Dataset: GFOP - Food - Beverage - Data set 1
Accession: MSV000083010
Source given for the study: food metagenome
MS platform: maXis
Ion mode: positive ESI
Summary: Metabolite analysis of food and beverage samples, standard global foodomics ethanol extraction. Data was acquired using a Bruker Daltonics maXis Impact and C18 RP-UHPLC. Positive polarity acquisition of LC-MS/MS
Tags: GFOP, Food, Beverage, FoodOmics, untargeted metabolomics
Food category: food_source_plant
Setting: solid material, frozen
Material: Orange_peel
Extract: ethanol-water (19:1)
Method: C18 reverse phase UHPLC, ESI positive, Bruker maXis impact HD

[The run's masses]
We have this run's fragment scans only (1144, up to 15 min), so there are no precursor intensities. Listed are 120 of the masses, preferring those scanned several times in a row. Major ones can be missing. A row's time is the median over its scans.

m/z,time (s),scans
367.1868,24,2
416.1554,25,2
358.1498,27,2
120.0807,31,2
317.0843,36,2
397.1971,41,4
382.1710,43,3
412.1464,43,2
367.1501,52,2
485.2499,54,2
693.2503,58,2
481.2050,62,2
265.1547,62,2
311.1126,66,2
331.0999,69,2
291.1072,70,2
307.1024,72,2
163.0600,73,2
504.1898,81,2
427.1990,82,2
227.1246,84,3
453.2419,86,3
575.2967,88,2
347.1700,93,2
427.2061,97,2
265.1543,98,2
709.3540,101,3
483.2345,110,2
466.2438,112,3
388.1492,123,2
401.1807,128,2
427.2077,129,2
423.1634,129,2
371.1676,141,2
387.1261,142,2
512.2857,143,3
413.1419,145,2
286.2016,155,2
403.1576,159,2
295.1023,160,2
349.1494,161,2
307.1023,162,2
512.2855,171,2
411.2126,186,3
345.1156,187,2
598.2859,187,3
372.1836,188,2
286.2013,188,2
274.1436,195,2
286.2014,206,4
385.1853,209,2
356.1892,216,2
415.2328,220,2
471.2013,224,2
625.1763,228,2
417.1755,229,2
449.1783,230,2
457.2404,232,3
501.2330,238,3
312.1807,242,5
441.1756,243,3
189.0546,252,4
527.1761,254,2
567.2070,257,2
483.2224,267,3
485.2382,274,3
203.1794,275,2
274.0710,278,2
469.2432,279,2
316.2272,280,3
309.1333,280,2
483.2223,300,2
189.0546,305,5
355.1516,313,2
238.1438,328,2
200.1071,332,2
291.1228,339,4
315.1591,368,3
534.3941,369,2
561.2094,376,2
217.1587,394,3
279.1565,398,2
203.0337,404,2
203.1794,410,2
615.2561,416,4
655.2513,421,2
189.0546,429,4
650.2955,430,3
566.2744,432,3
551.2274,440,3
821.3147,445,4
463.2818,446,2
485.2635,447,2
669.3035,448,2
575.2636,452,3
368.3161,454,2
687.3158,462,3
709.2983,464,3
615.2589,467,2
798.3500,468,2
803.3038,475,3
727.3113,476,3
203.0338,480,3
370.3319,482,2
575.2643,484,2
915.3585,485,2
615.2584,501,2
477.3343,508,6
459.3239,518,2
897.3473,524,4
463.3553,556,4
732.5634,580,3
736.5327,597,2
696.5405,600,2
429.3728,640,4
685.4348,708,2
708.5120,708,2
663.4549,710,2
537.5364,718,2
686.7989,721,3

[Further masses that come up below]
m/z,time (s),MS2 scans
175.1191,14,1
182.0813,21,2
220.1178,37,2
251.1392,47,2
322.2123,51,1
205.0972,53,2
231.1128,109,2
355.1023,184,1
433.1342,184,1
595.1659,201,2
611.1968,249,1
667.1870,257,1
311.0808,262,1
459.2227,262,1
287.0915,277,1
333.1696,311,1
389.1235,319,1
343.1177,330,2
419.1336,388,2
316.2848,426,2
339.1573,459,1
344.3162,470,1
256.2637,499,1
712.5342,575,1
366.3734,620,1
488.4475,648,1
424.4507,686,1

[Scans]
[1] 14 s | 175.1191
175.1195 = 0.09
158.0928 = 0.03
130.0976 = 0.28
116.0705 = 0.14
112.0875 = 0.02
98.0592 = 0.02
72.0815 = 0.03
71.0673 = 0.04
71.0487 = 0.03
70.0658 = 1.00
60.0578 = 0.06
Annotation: [M+H]+ of Arginine (C6H14N4O2); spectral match. N=C(N)NCCCC(N)C(=O)O. Compound class: Organic acids and derivatives / Carboxylic acids and derivatives.
Fragment ions: 70.0658: C4H8N+; 71.0487: C4H7O+; 72.0815: C4H10N+; 112.0875: C5H10N3+; 116.0705: C5H10NO2+; 130.0976: C5H12N3O+; 158.0928: C6H12N3O2+; 175.1195: precursor

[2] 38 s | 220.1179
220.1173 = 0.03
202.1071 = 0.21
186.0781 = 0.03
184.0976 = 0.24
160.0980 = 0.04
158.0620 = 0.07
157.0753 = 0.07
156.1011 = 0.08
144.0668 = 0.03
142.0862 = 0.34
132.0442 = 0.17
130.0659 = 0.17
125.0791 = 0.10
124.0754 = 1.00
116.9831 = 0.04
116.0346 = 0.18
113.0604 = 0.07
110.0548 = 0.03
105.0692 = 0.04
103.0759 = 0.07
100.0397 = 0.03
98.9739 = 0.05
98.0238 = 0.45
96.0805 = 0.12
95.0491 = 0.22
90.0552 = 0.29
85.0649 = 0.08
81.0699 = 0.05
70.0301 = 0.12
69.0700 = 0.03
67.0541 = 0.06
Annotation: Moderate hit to pantothenic acid, C(=O)(NCCC(=O)O)C(O)C(C)(C)CO; C9H17NO5 as [M+H]+. The formula is firmer than the structure. Belongs to Organic oxygen compounds > Organooxygen compounds.
Fragment ions: 67.0541: C5H7+; 69.0700: C5H9+; 81.0699: C6H9+; 85.0649: C5H9O+; 90.0552: C3H8NO2+; 95.0491: C6H7O+; 96.0805: C6H10N+; 98.0238: C4H4NO2+; 100.0397: C4H6NO2+; 103.0759: C5H11O2+; 113.0604: C6H9O2+; 116.0346: C4H6NO3+; 124.0754: C7H10NO+; 142.0862: C7H12NO2+; 156.1011: C8H14NO2+; 184.0976: C9H14NO3+; 202.1071: C9H16NO4+; 220.1173: precursor

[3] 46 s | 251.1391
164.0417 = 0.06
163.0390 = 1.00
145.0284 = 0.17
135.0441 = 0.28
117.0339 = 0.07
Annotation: [M+H]+ of C13H18N2O3, probably Caffeoyl putrescin, NCCCCNC(=O)C=Cc1ccc(O)c(O)c1. Class: Cinnamic acids and derivatives.
Fragment ions: 117.0339: C8H5O+; 135.0441: C8H7O2+; 163.0390: C9H7O3+ caffeoyl acylium
Ranked candidates for C13H18N2O3 [M+H]+: Caffeoyl putrescin, NCCCCNC(=O)C=Cc1ccc(O)c(O)c1 (0.88); none of these (0.12)

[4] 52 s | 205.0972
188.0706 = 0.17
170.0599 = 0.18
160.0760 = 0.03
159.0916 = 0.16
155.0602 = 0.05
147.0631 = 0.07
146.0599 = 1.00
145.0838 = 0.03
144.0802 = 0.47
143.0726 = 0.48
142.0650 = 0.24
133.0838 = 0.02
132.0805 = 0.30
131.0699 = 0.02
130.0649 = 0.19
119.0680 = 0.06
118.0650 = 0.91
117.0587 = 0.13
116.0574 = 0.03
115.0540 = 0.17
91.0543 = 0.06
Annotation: Tryptophan, C11H12N2O2, [M+H]+, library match (level 2). SMILES NC(Cc1c[nH]c2ccccc12)C(=O)O. Class: Organoheterocyclic compounds > Indoles and derivatives.
Fragment ions: 91.0543: C7H7+; 115.0540: C9H7+; 118.0650: C8H8N+; 130.0649: C9H8N+ indolylmethyl (quinolinium); 132.0805: C9H10N+; 142.0650: C10H8N+; 143.0726: C10H9N+•; 144.0802: C10H10N+; 146.0599: C9H8NO+; 159.0916: C10H11N2+ tryptophan immonium; 170.0599: C11H8NO+; 188.0706: C11H10NO2+

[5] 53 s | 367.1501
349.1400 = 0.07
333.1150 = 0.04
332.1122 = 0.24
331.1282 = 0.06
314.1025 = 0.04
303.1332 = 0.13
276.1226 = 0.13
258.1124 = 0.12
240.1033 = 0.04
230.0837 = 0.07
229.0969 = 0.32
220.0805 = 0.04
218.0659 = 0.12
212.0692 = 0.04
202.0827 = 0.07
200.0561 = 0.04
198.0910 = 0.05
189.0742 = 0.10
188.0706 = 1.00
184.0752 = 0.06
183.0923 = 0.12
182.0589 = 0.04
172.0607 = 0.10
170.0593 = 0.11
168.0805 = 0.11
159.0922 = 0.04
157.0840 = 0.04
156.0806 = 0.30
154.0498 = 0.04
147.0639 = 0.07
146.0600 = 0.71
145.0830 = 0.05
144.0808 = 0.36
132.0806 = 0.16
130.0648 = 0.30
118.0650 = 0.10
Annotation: [M+H]+, C17H22N2O7, NC(Cc1cn(C2OC(CO)C(O)C(O)C2O)c2ccccc12)C(=O)O, 1-beta-D-Glucopyranosyl-L-tryptophan [level 2]. Compound class: Nucleosides, nucleotides, and analogues > Nucleoside and nucleotide analogues.
Fragment ions: 118.0650: C8H8N+; 130.0648: C9H8N+ indolylmethyl (quinolinium); 132.0806: C9H10N+; 144.0808: C10H10N+; 146.0600: C9H8NO+; 154.0498: C7H8NO3+; 156.0806: C11H10N+; 159.0922: C10H11N2+ tryptophan immonium; 168.0805: C12H10N+; 170.0593: C11H8NO+; 172.0607: C7H10NO4+; 183.0923: C12H11N2+; 184.0752: C12H10NO+; 188.0706: C11H10NO2+; 198.0910: C13H12NO+; 218.0659: C8H12NO6+; 220.0805: C8H14NO6+; 229.0969: C13H13N2O2+; 258.1124: C15H16NO3+; 276.1226: C15H18NO4+; 303.1332: C16H19N2O4+; 314.1025: C17H16NO5+; 332.1122: C17H18NO6+

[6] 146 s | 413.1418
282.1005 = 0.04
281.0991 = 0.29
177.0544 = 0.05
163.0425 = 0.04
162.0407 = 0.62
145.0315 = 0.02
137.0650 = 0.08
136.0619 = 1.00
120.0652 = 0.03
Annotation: [M+H]+ of N6-Threonylcarbamoyladenosine (C15H20N6O8); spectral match. c1nc2c(NC(=O)NC(C(=O)O)C(C)O)ncnc2n1C1OC(CO)C(O)C1O. (Purine nucleosides).
Fragment ions: 120.0652: C4H10NO3+; 136.0619: C5H6N5+ protonated adenine; 162.0407: C6H4N5O+; 281.0991: C10H13N6O4+

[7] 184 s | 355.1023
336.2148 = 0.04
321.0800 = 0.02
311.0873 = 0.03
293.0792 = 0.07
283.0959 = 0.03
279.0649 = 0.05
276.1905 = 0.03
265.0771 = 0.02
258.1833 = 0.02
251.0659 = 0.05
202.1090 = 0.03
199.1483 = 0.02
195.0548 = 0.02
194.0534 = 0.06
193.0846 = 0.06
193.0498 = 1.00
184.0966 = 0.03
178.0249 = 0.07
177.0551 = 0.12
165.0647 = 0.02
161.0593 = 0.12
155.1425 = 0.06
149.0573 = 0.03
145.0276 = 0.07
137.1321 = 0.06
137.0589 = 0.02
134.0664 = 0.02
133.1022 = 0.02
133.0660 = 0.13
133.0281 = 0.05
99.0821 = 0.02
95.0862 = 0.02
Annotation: [M+H]+ of C16H18O9; a weak lead is Scopolin, COc1cc2ccc(=O)oc2cc1OC1OC(CO)C(O)C(O)C1O or something close to it. Class: Coumarins and derivatives.
Fragment ions: 133.0281: C8H5O2+; 145.0276: C9H5O2+; 161.0593: C10H9O2+; 177.0551: C10H9O3+; 193.0498: C10H9O4+
Ranked candidates for C16H18O9 [M+H]+: Scopolin, COc1cc2ccc(=O)oc2cc1OC1OC(CO)C(O)C(O)C1O (0.07); Magnolioside, COc1cc2oc(=O)ccc2cc1OC1OC(CO)C(O)C(O)C1O (0.04); none of these (0.89)

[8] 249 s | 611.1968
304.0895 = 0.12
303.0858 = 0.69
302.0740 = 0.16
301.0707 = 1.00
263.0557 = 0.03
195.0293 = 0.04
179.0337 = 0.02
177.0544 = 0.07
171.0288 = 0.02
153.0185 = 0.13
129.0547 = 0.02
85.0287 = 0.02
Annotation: Formula C28H34O15, ion [M+H]+. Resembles Hesperidin (COc1ccc(C2CC(=O)c3c(O)cc(OC4OC(COC5OC(C)C(O)C(O)C5O)C(O)C(O)C4O)cc3O2)cc1O) but not peak for peak; possibly an isomer. Alternative with the same formula: Neohesperidin (COc1ccc(C2CC(=O)c3c(O)cc(OC4OC(CO)C(O)C(O)C4OC4OC(C)C(O)C(O)C4O)cc3O2)cc1O). Belongs to Phenylpropanoids and polyketides / Flavonoids.
Fragment ions: 85.0287: C4H5O2+; 129.0547: C6H9O3+; 153.0185: C7H5O4+; 171.0288: C7H7O5+; 177.0544: C10H9O3+; 179.0337: C9H7O4+; 195.0293: C9H7O5+; 263.0557: C13H11O6+; 301.0707: C16H13O6+; 303.0858: C16H15O6+

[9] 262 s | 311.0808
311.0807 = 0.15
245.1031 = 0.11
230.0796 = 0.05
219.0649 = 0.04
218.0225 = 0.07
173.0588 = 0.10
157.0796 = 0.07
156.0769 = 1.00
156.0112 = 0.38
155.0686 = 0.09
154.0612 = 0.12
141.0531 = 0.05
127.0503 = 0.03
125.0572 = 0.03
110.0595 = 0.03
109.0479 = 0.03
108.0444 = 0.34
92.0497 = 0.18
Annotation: [M+H]+ of C12H14N4O4S, probably Sulfadimethoxine, COc1cc(NS(=O)(=O)c2ccc(N)cc2)nc(OC)n1. Class: Benzene and substituted derivatives.
Fragment ions: 92.0497: C6H6N+; 108.0444: C6H6NO+; 154.0612: C6H8N3O2+; 156.0112: C6H6NO2S+; 156.0769: C6H10N3O2+; 218.0225: C6H8N3O4S+; 245.1031: C12H13N4O2+; 311.0807: precursor
Ranked candidates for C12H14N4O4S [M+H]+: Sulfadimethoxine, COc1cc(NS(=O)(=O)c2ccc(N)cc2)nc(OC)n1 (0.79); sulphamoprine, COc1cc(OC)nc(NS(=O)(=O)c2ccc(N)cc2)n1 (0.09); Sulfadoxine, COc1ncnc(NS(=O)(=O)c2ccc(N)cc2)c1OC (0.05); none of these (0.07)

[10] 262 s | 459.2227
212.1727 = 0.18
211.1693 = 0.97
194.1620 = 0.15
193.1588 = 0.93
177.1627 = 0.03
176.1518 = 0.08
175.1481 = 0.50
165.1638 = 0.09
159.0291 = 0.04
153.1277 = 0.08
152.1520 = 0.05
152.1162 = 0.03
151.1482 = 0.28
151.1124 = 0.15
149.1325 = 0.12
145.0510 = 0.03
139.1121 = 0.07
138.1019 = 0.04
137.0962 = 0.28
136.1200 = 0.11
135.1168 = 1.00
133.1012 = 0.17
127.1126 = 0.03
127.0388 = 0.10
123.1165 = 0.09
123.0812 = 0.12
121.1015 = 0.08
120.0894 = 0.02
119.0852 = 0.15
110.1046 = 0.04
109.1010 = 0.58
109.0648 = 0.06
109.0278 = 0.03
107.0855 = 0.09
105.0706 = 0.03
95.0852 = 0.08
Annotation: [M+H]+ of C22H34O10; a weak lead is CC1=CC(=O)CC(C)(C)C1CCC(C)OC1OC(COC(=O)CC(=O)O)C(O)C(O)C1O or something close to it. Class: Fatty Acyls.
Fragment ions: 95.0852: C7H11+; 107.0855: C8H11+; 109.0648: C7H9O+; 109.1010: C8H13+; 119.0852: C9H11+; 121.1015: C9H13+; 123.0812: C8H11O+; 123.1165: C9H15+; 127.0388: C6H7O3+; 133.1012: C10H13+; 135.1168: C10H15+; 137.0962: C9H13O+; 139.1121: C9H15O+; 149.1325: C11H17+; 151.1124: C10H15O+; 151.1482: C11H19+; 153.1277: C10H17O+; 165.1638: C12H21+; 175.1481: C13H19+; 193.1588: C13H21O+; 211.1693: C13H23O2+

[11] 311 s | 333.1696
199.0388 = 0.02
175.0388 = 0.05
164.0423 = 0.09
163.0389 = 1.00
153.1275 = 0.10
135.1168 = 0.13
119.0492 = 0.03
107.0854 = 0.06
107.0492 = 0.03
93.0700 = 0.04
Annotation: [M+H]+ of C19H24O5; best candidate, uncertain: Marmin, CC(=CCOc1ccc2ccc(=O)oc2c1)CCC(O)C(C)(C)O.
Fragment ions: 107.0854: C8H11+; 135.1168: C10H15+; 153.1275: C10H17O+; 163.0389: C9H7O3+; 175.0388: C10H7O3+
Ranked candidates for C19H24O5 [M+H]+: Marmin, CC(=CCOc1ccc2ccc(=O)oc2c1)CCC(O)C(C)(C)O (0.62); none of these (0.38)

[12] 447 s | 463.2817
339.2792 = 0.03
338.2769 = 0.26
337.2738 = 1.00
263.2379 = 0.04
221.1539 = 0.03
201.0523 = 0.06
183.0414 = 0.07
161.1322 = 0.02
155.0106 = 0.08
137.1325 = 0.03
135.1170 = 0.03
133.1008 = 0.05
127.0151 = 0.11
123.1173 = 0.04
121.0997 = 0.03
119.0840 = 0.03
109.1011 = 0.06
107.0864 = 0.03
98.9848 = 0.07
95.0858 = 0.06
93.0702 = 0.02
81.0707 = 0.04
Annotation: [M+H]+ of C23H43O7P; a weak lead is CCCCCC=CCC=CCCCCCCCC(=O)OCC(O)COP(=O)(O)OCC or something close to it. Class: Glycerophospholipids.
Fragment ions: 81.0707: C6H9+; 95.0858: C7H11+; 98.9848: H4O4P+; 109.1011: C8H13+; 127.0151: C2H8O4P+; 133.1008: C10H13+; 155.0106: C3H8O5P+; 183.0414: C5H12O5P+; 201.0523: C5H14O6P+; 337.2738: C21H37O3+
Ranked candidates for C23H43O7P [M+H]+: CCCCCC=CCC=CCCCCCCCC(=O)OCC(O)COP(=O)(O)OCC (0.41); CCCCCC=CCC=CCCCCCCCC(=O)OC(CO)COP(=O)(O)OCC (in silico) (0.05); none of these (0.54)

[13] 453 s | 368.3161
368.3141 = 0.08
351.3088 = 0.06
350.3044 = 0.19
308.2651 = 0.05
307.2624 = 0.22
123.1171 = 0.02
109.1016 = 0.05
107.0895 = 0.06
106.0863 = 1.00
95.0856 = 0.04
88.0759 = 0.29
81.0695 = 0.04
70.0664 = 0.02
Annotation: A weak lead: FA 18:2 amide of diethanolamine, C22H41NO3, [M+H]+.
Fragment ions: 81.0695: C6H9+; 88.0759: C4H10NO+; 95.0856: C7H11+; 106.0863: C4H12NO2+; 109.1016: C8H13+; 307.2624: C20H35O2+; 350.3044: C22H40NO2+; 368.3141: precursor

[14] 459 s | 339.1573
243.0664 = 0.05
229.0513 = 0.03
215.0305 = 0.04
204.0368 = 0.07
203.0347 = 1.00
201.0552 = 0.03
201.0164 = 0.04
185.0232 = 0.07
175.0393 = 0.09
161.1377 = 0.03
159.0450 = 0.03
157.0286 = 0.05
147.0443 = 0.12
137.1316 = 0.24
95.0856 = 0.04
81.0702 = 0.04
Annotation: Likely 8-geranyloxypsoralen, CC(C)=CCCC(C)=CCOc1c2occc2cc2ccc(=O)oc12 or a close isomer (C21H22O4, [M+H]+). Class: Coumarins and derivatives.
Fragment ions: 81.0702: C6H9+; 95.0856: C7H11+; 137.1316: C10H17+; 147.0443: C9H7O2+; 175.0393: C10H7O3+; 203.0347: C11H7O4+
Ranked candidates for C21H22O4 [M+H]+: 8-geranyloxypsoralen, CC(C)=CCCC(C)=CCOc1c2occc2cc2ccc(=O)oc12 (0.26); CC1=C(COc2c3occc3cc3ccc(=O)oc23)CC(C)(C)CC1 (0.08); none of these (0.66)

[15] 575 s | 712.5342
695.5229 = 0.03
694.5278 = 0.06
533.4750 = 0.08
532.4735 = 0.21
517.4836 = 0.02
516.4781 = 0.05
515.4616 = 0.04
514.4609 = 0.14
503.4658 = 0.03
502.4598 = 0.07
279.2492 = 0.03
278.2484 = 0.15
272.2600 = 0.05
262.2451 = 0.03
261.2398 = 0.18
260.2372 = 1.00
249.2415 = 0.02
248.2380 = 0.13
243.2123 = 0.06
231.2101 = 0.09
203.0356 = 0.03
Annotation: A weak lead: HexCer 34:3;O3, C40H73NO9, [M+H]+.
Fragment ions: 231.2101: C17H27+; 248.2380: C17H30N+; 260.2372: C18H30N+; 278.2484: C18H32NO+; 514.4609: C34H60NO2+; 516.4781: C34H62NO2+; 532.4735: C34H62NO3+

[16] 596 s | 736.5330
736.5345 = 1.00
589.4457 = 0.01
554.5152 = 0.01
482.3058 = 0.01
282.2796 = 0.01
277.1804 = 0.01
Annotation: A weak lead: HexCer 34:2;O3, C40H75NO9, [M+Na]+. Another ion of the same compound would help confirm this.
Fragment ions: 277.1804: C17H25O3+; 282.2796: C18H36NO+; 554.5152: C34H68NO4+; 736.5345: precursor

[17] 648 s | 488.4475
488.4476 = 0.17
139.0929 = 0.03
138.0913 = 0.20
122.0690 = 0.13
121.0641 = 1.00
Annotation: [M+H]+ of C32H57NO2; a weak lead is N-Tetracosanoyltyramine, CCCCCCCCCCCCCCCCCCCCCCCC(=O)NCCc1ccc(O)cc1 or something close to it. Class: Phenols.
Fragment ions: 121.0641: C8H9O+; 138.0913: C8H12NO+; 488.4476: precursor

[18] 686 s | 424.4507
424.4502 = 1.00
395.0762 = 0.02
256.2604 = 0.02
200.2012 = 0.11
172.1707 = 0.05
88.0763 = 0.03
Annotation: [M+H]+ of C28H57NO; a weak lead is N-hexadecyldodecanamide, CCCCCCCCCCCCCCCCNC(=O)CCCCCCCCCCC or something close to it.
Fragment ions: 88.0763: C4H10NO+; 200.2012: C12H26NO+; 424.4502: precursor
Ranked candidates for C28H57NO [M+H]+: N-hexadecyldodecanamide, CCCCCCCCCCCCCCCCNC(=O)CCCCCCCCCCC (0.42); N-octadecyldecanamide, CCCCCCCCCCCCCCCCCCNC(=O)CCCCCCCCC (0.24); N-dodecylhexadecanamide, CCCCCCCCCCCCCCCC(=O)NCCCCCCCCCCCC (0.12); none of these (0.22)

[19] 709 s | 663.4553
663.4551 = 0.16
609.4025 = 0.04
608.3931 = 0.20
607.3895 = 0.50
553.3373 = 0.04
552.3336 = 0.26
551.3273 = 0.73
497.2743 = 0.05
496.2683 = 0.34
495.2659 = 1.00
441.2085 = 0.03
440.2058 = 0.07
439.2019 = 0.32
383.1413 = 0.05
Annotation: C42H63O4P, seen as [M+H]+. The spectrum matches Tris(2,4-di-tert-butylphenyl)phosphate, c1cc(C(C)(C)C)cc(C(C)(C)C)c1OP(=O)(Oc1ccc(C(C)(C)C)cc1C(C)(C)C)Oc1ccc(C(C)(C)C)cc1C(C)(C)C (MSI level 2). (Organic phosphoric acids and derivatives).
Fragment ions: 383.1413: C22H24O4P+; 439.2019: C26H32O4P+; 495.2659: C30H40O4P+; 551.3273: C34H48O4P+; 607.3895: C38H56O4P+; 663.4551: precursor

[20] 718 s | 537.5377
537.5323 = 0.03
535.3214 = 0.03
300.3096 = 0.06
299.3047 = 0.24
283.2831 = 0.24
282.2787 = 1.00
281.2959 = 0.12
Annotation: [M+H]+ of C34H68N2O2; a weak lead is N-[2-(hexadecanoylamino)ethyl]hexadecanamide, CCCCCCCCCCCCCCCC(=O)NCCNC(=O)CCCCCCCCCCCCCCC or something close to it. Class: Fatty Acyls.
Fragment ions: 281.2959: C18H37N2+; 282.2787: C18H36NO+; 299.3047: C18H39N2O+; 537.5323: precursor

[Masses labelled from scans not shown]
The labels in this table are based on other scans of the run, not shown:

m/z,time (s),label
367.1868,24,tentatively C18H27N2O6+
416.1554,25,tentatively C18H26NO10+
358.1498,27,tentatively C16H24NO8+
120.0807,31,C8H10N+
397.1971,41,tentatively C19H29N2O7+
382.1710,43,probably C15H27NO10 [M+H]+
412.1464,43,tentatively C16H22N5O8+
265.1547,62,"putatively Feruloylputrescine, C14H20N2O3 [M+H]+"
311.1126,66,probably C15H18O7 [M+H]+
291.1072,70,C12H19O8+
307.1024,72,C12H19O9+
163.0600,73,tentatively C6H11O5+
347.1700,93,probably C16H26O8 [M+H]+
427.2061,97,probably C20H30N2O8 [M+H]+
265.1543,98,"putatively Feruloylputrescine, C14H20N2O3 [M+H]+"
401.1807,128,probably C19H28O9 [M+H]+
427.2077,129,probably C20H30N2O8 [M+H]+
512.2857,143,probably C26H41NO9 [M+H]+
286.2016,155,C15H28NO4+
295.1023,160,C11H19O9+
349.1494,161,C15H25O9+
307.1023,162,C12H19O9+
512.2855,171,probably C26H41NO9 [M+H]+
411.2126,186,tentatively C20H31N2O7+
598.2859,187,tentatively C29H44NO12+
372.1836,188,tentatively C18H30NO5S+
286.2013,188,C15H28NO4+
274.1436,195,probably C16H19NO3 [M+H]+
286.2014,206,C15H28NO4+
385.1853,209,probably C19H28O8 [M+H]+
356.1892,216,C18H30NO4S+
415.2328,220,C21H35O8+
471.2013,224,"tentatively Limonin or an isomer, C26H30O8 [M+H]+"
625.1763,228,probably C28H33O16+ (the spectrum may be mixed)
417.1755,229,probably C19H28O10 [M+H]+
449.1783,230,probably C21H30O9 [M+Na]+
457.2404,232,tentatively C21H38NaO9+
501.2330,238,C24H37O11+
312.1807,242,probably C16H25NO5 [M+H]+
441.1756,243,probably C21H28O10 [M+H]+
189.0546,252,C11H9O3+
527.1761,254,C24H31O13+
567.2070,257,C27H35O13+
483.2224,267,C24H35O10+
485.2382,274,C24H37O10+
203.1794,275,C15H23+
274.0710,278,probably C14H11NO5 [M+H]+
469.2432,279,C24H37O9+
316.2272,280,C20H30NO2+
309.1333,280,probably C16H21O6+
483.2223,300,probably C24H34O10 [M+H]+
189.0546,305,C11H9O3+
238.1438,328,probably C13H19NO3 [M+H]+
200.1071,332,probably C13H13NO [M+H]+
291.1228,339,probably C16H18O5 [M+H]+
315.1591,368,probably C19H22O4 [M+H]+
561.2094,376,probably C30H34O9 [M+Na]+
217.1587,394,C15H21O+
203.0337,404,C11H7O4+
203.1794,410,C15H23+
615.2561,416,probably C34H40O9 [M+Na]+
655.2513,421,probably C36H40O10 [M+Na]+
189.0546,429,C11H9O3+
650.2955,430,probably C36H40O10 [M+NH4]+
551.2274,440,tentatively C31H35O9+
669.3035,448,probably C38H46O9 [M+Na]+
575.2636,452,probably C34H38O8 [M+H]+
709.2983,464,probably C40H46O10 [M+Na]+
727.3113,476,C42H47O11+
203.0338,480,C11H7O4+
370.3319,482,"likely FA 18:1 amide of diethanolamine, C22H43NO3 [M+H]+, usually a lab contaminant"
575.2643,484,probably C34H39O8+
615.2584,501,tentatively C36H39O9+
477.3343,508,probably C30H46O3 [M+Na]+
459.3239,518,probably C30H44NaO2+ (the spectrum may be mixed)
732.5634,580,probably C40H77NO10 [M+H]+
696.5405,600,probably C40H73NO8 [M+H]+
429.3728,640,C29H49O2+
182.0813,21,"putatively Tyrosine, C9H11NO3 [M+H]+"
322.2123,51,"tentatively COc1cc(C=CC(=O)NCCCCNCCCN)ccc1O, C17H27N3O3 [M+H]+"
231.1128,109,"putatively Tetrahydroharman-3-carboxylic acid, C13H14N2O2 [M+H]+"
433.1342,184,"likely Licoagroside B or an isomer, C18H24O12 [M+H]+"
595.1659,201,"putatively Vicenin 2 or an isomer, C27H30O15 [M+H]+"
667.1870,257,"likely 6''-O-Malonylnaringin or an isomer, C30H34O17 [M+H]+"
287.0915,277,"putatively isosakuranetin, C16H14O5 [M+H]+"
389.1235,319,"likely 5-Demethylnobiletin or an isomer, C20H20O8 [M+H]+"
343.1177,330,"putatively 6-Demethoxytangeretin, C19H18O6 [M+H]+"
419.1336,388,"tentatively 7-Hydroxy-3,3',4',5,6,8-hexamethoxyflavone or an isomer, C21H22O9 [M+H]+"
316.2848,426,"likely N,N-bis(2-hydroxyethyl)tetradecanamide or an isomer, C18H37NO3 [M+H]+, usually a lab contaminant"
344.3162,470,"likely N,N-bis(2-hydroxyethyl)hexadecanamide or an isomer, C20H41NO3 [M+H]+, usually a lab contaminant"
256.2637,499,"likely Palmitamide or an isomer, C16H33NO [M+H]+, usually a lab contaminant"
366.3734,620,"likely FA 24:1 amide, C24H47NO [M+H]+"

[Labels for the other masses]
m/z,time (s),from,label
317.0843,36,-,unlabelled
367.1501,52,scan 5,"putatively 1-beta-D-Glucopyranosyl-L-tryptophan, C17H22N2O7 [M+H]+"
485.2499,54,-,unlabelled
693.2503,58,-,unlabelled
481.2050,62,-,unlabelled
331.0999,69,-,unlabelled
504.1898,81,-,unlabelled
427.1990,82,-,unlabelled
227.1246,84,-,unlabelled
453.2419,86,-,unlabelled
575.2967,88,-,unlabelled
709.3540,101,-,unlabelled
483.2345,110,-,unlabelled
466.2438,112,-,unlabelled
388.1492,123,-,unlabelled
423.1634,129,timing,probably [M+Na]+ of the molecule that gives 401.1807 (C19H28O9)
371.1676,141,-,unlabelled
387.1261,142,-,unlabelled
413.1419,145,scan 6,"putatively N6-Threonylcarbamoyladenosine, C15H20N6O8 [M+H]+"
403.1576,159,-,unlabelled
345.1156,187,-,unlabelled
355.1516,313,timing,probably [M+Na]+ of the molecule that gives 333.1696 (tentatively Marmin)
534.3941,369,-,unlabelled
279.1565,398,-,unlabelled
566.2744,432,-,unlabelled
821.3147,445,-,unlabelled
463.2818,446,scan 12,"tentatively CCCCCC=CCC=CCCCCCCCC(=O)OCC(O)COP(=O)(O)OCC or an isomer, C23H43O7P [M+H]+"
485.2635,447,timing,probably [M+Na]+ of the molecule that gives 463.2818 (tentatively CCCCCC=CCC=CCCCCCCCC(=O)OCC(O)COP(=O)(O)OCC or an isomer)
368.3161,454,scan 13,"tentatively FA 18:2 amide of diethanolamine, C22H41NO3 [M+H]+, usually a lab contaminant"
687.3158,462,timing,probably [M+H]+ of the molecule that gives 709.2983 (C40H46O10)
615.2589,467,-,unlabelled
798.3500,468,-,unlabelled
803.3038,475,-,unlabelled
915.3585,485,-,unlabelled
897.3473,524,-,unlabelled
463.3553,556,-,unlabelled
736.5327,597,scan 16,"tentatively HexCer 34:2;O3, C40H75NO9 [M+Na]+"
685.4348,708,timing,"probably [M+Na]+ of the molecule that gives 663.4549 (putatively Tris(2,4-di-tert-butylphenyl)phosphate), usually a lab contaminant"
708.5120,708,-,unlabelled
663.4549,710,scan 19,"putatively Tris(2,4-di-tert-butylphenyl)phosphate, C42H63O4P [M+H]+, usually a lab contaminant"
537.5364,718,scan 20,"tentatively N-[2-(hexadecanoylamino)ethyl]hexadecanamide or an isomer, C34H68N2O2 [M+H]+, usually a lab contaminant"
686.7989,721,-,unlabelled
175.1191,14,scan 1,"putatively Arginine, C6H14N4O2 [M+H]+"
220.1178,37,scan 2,"tentatively pantothenic acid or an isomer, C9H17NO5 [M+H]+"
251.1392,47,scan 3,"likely Caffeoyl putrescin, C13H18N2O3 [M+H]+"
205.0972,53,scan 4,"putatively Tryptophan, C11H12N2O2 [M+H]+"
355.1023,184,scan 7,"tentatively Scopolin or an isomer, C16H18O9 [M+H]+"
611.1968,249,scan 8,"tentatively Hesperidin or an isomer, C28H34O15 [M+H]+"
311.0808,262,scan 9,"likely Sulfadimethoxine, C12H14N4O4S [M+H]+, often an added standard"
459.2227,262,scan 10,"tentatively CC1=CC(=O)CC(C)(C)C1CCC(C)OC1OC(COC(=O)CC(=O)O)C(O)C(O)C1O or an isomer, C22H34O10 [M+H]+"
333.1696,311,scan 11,"tentatively Marmin, C19H24O5 [M+H]+"
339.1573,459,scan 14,"likely 8-geranyloxypsoralen or an isomer, C21H22O4 [M+H]+"
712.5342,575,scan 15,"tentatively HexCer 34:3;O3, C40H73NO9 [M+H]+"
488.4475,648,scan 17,"tentatively N-Tetracosanoyltyramine or an isomer, C32H57NO2 [M+H]+"
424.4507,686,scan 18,"tentatively N-hexadecyldodecanamide or an isomer, C28H57NO [M+H]+"

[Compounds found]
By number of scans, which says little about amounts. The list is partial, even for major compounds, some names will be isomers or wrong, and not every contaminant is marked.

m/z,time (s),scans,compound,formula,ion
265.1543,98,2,putatively Feruloylputrescine,C14H20N2O3,[M+H]+
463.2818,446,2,tentatively CCCCCC=CCC=CCCCCCCCC(=O)OCC(O)COP(=O)(O)OCC or an isomer,C23H43O7P,[M+H]+
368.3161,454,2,"tentatively FA 18:2 amide of diethanolamine, usually a lab contaminant",C22H41NO3,[M+H]+
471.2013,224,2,tentatively Limonin or an isomer,C26H30O8,[M+H]+
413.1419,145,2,putatively N6-Threonylcarbamoyladenosine,C15H20N6O8,[M+H]+
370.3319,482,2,"likely FA 18:1 amide of diethanolamine, usually a lab contaminant",C22H43NO3,[M+H]+
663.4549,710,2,"putatively Tris(2,4-di-tert-butylphenyl)phosphate, usually a lab contaminant",C42H63O4P,[M+H]+
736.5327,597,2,tentatively HexCer 34:2;O3,C40H75NO9,[M+Na]+
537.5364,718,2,"tentatively N-[2-(hexadecanoylamino)ethyl]hexadecanamide or an isomer, usually a lab contaminant",C34H68N2O2,[M+H]+
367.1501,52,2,putatively 1-beta-D-Glucopyranosyl-L-tryptophan,C17H22N2O7,[M+H]+
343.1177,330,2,putatively 6-Demethoxytangeretin,C19H18O6,[M+H]+
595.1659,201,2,putatively Vicenin 2 or an isomer,C27H30O15,[M+H]+
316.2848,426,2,"likely N,N-bis(2-hydroxyethyl)tetradecanamide or an isomer, usually a lab contaminant",C18H37NO3,[M+H]+
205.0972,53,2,putatively Tryptophan,C11H12N2O2,[M+H]+
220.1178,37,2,tentatively pantothenic acid or an isomer,C9H17NO5,[M+H]+
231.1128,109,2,putatively Tetrahydroharman-3-carboxylic acid,C13H14N2O2,[M+H]+
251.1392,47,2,likely Caffeoyl putrescin,C13H18N2O3,[M+H]+
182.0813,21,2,putatively Tyrosine,C9H11NO3,[M+H]+
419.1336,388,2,"tentatively 7-Hydroxy-3,3',4',5,6,8-hexamethoxyflavone or an isomer",C21H22O9,[M+H]+
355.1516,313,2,tentatively Marmin,C19H24O5,probably [M+Na]+
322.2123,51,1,tentatively COc1cc(C=CC(=O)NCCCCNCCCN)ccc1O,C17H27N3O3,[M+H]+
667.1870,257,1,likely 6''-O-Malonylnaringin or an isomer,C30H34O17,[M+H]+
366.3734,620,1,likely FA 24:1 amide,C24H47NO,[M+H]+
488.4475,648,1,tentatively N-Tetracosanoyltyramine or an isomer,C32H57NO2,[M+H]+
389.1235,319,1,likely 5-Demethylnobiletin or an isomer,C20H20O8,[M+H]+
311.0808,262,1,"likely Sulfadimethoxine, often an added standard",C12H14N4O4S,[M+H]+
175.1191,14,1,putatively Arginine,C6H14N4O2,[M+H]+
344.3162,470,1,"likely N,N-bis(2-hydroxyethyl)hexadecanamide or an isomer, usually a lab contaminant",C20H41NO3,[M+H]+
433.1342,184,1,likely Licoagroside B or an isomer,C18H24O12,[M+H]+
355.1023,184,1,tentatively Scopolin or an isomer,C16H18O9,[M+H]+
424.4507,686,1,tentatively N-hexadecyldodecanamide or an isomer,C28H57NO,[M+H]+
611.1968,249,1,tentatively Hesperidin or an isomer,C28H34O15,[M+H]+
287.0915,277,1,putatively isosakuranetin,C16H14O5,[M+H]+
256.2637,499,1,"likely Palmitamide or an isomer, usually a lab contaminant",C16H33NO,[M+H]+
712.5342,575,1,tentatively HexCer 34:3;O3,C40H73NO9,[M+H]+
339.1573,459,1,likely 8-geranyloxypsoralen or an isomer,C21H22O4,[M+H]+
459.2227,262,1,tentatively CC1=CC(=O)CC(C)(C)C1CCC(C)OC1OC(COC(=O)CC(=O)O)C(O)C(O)C1O or an isomer,C22H34O10,[M+H]+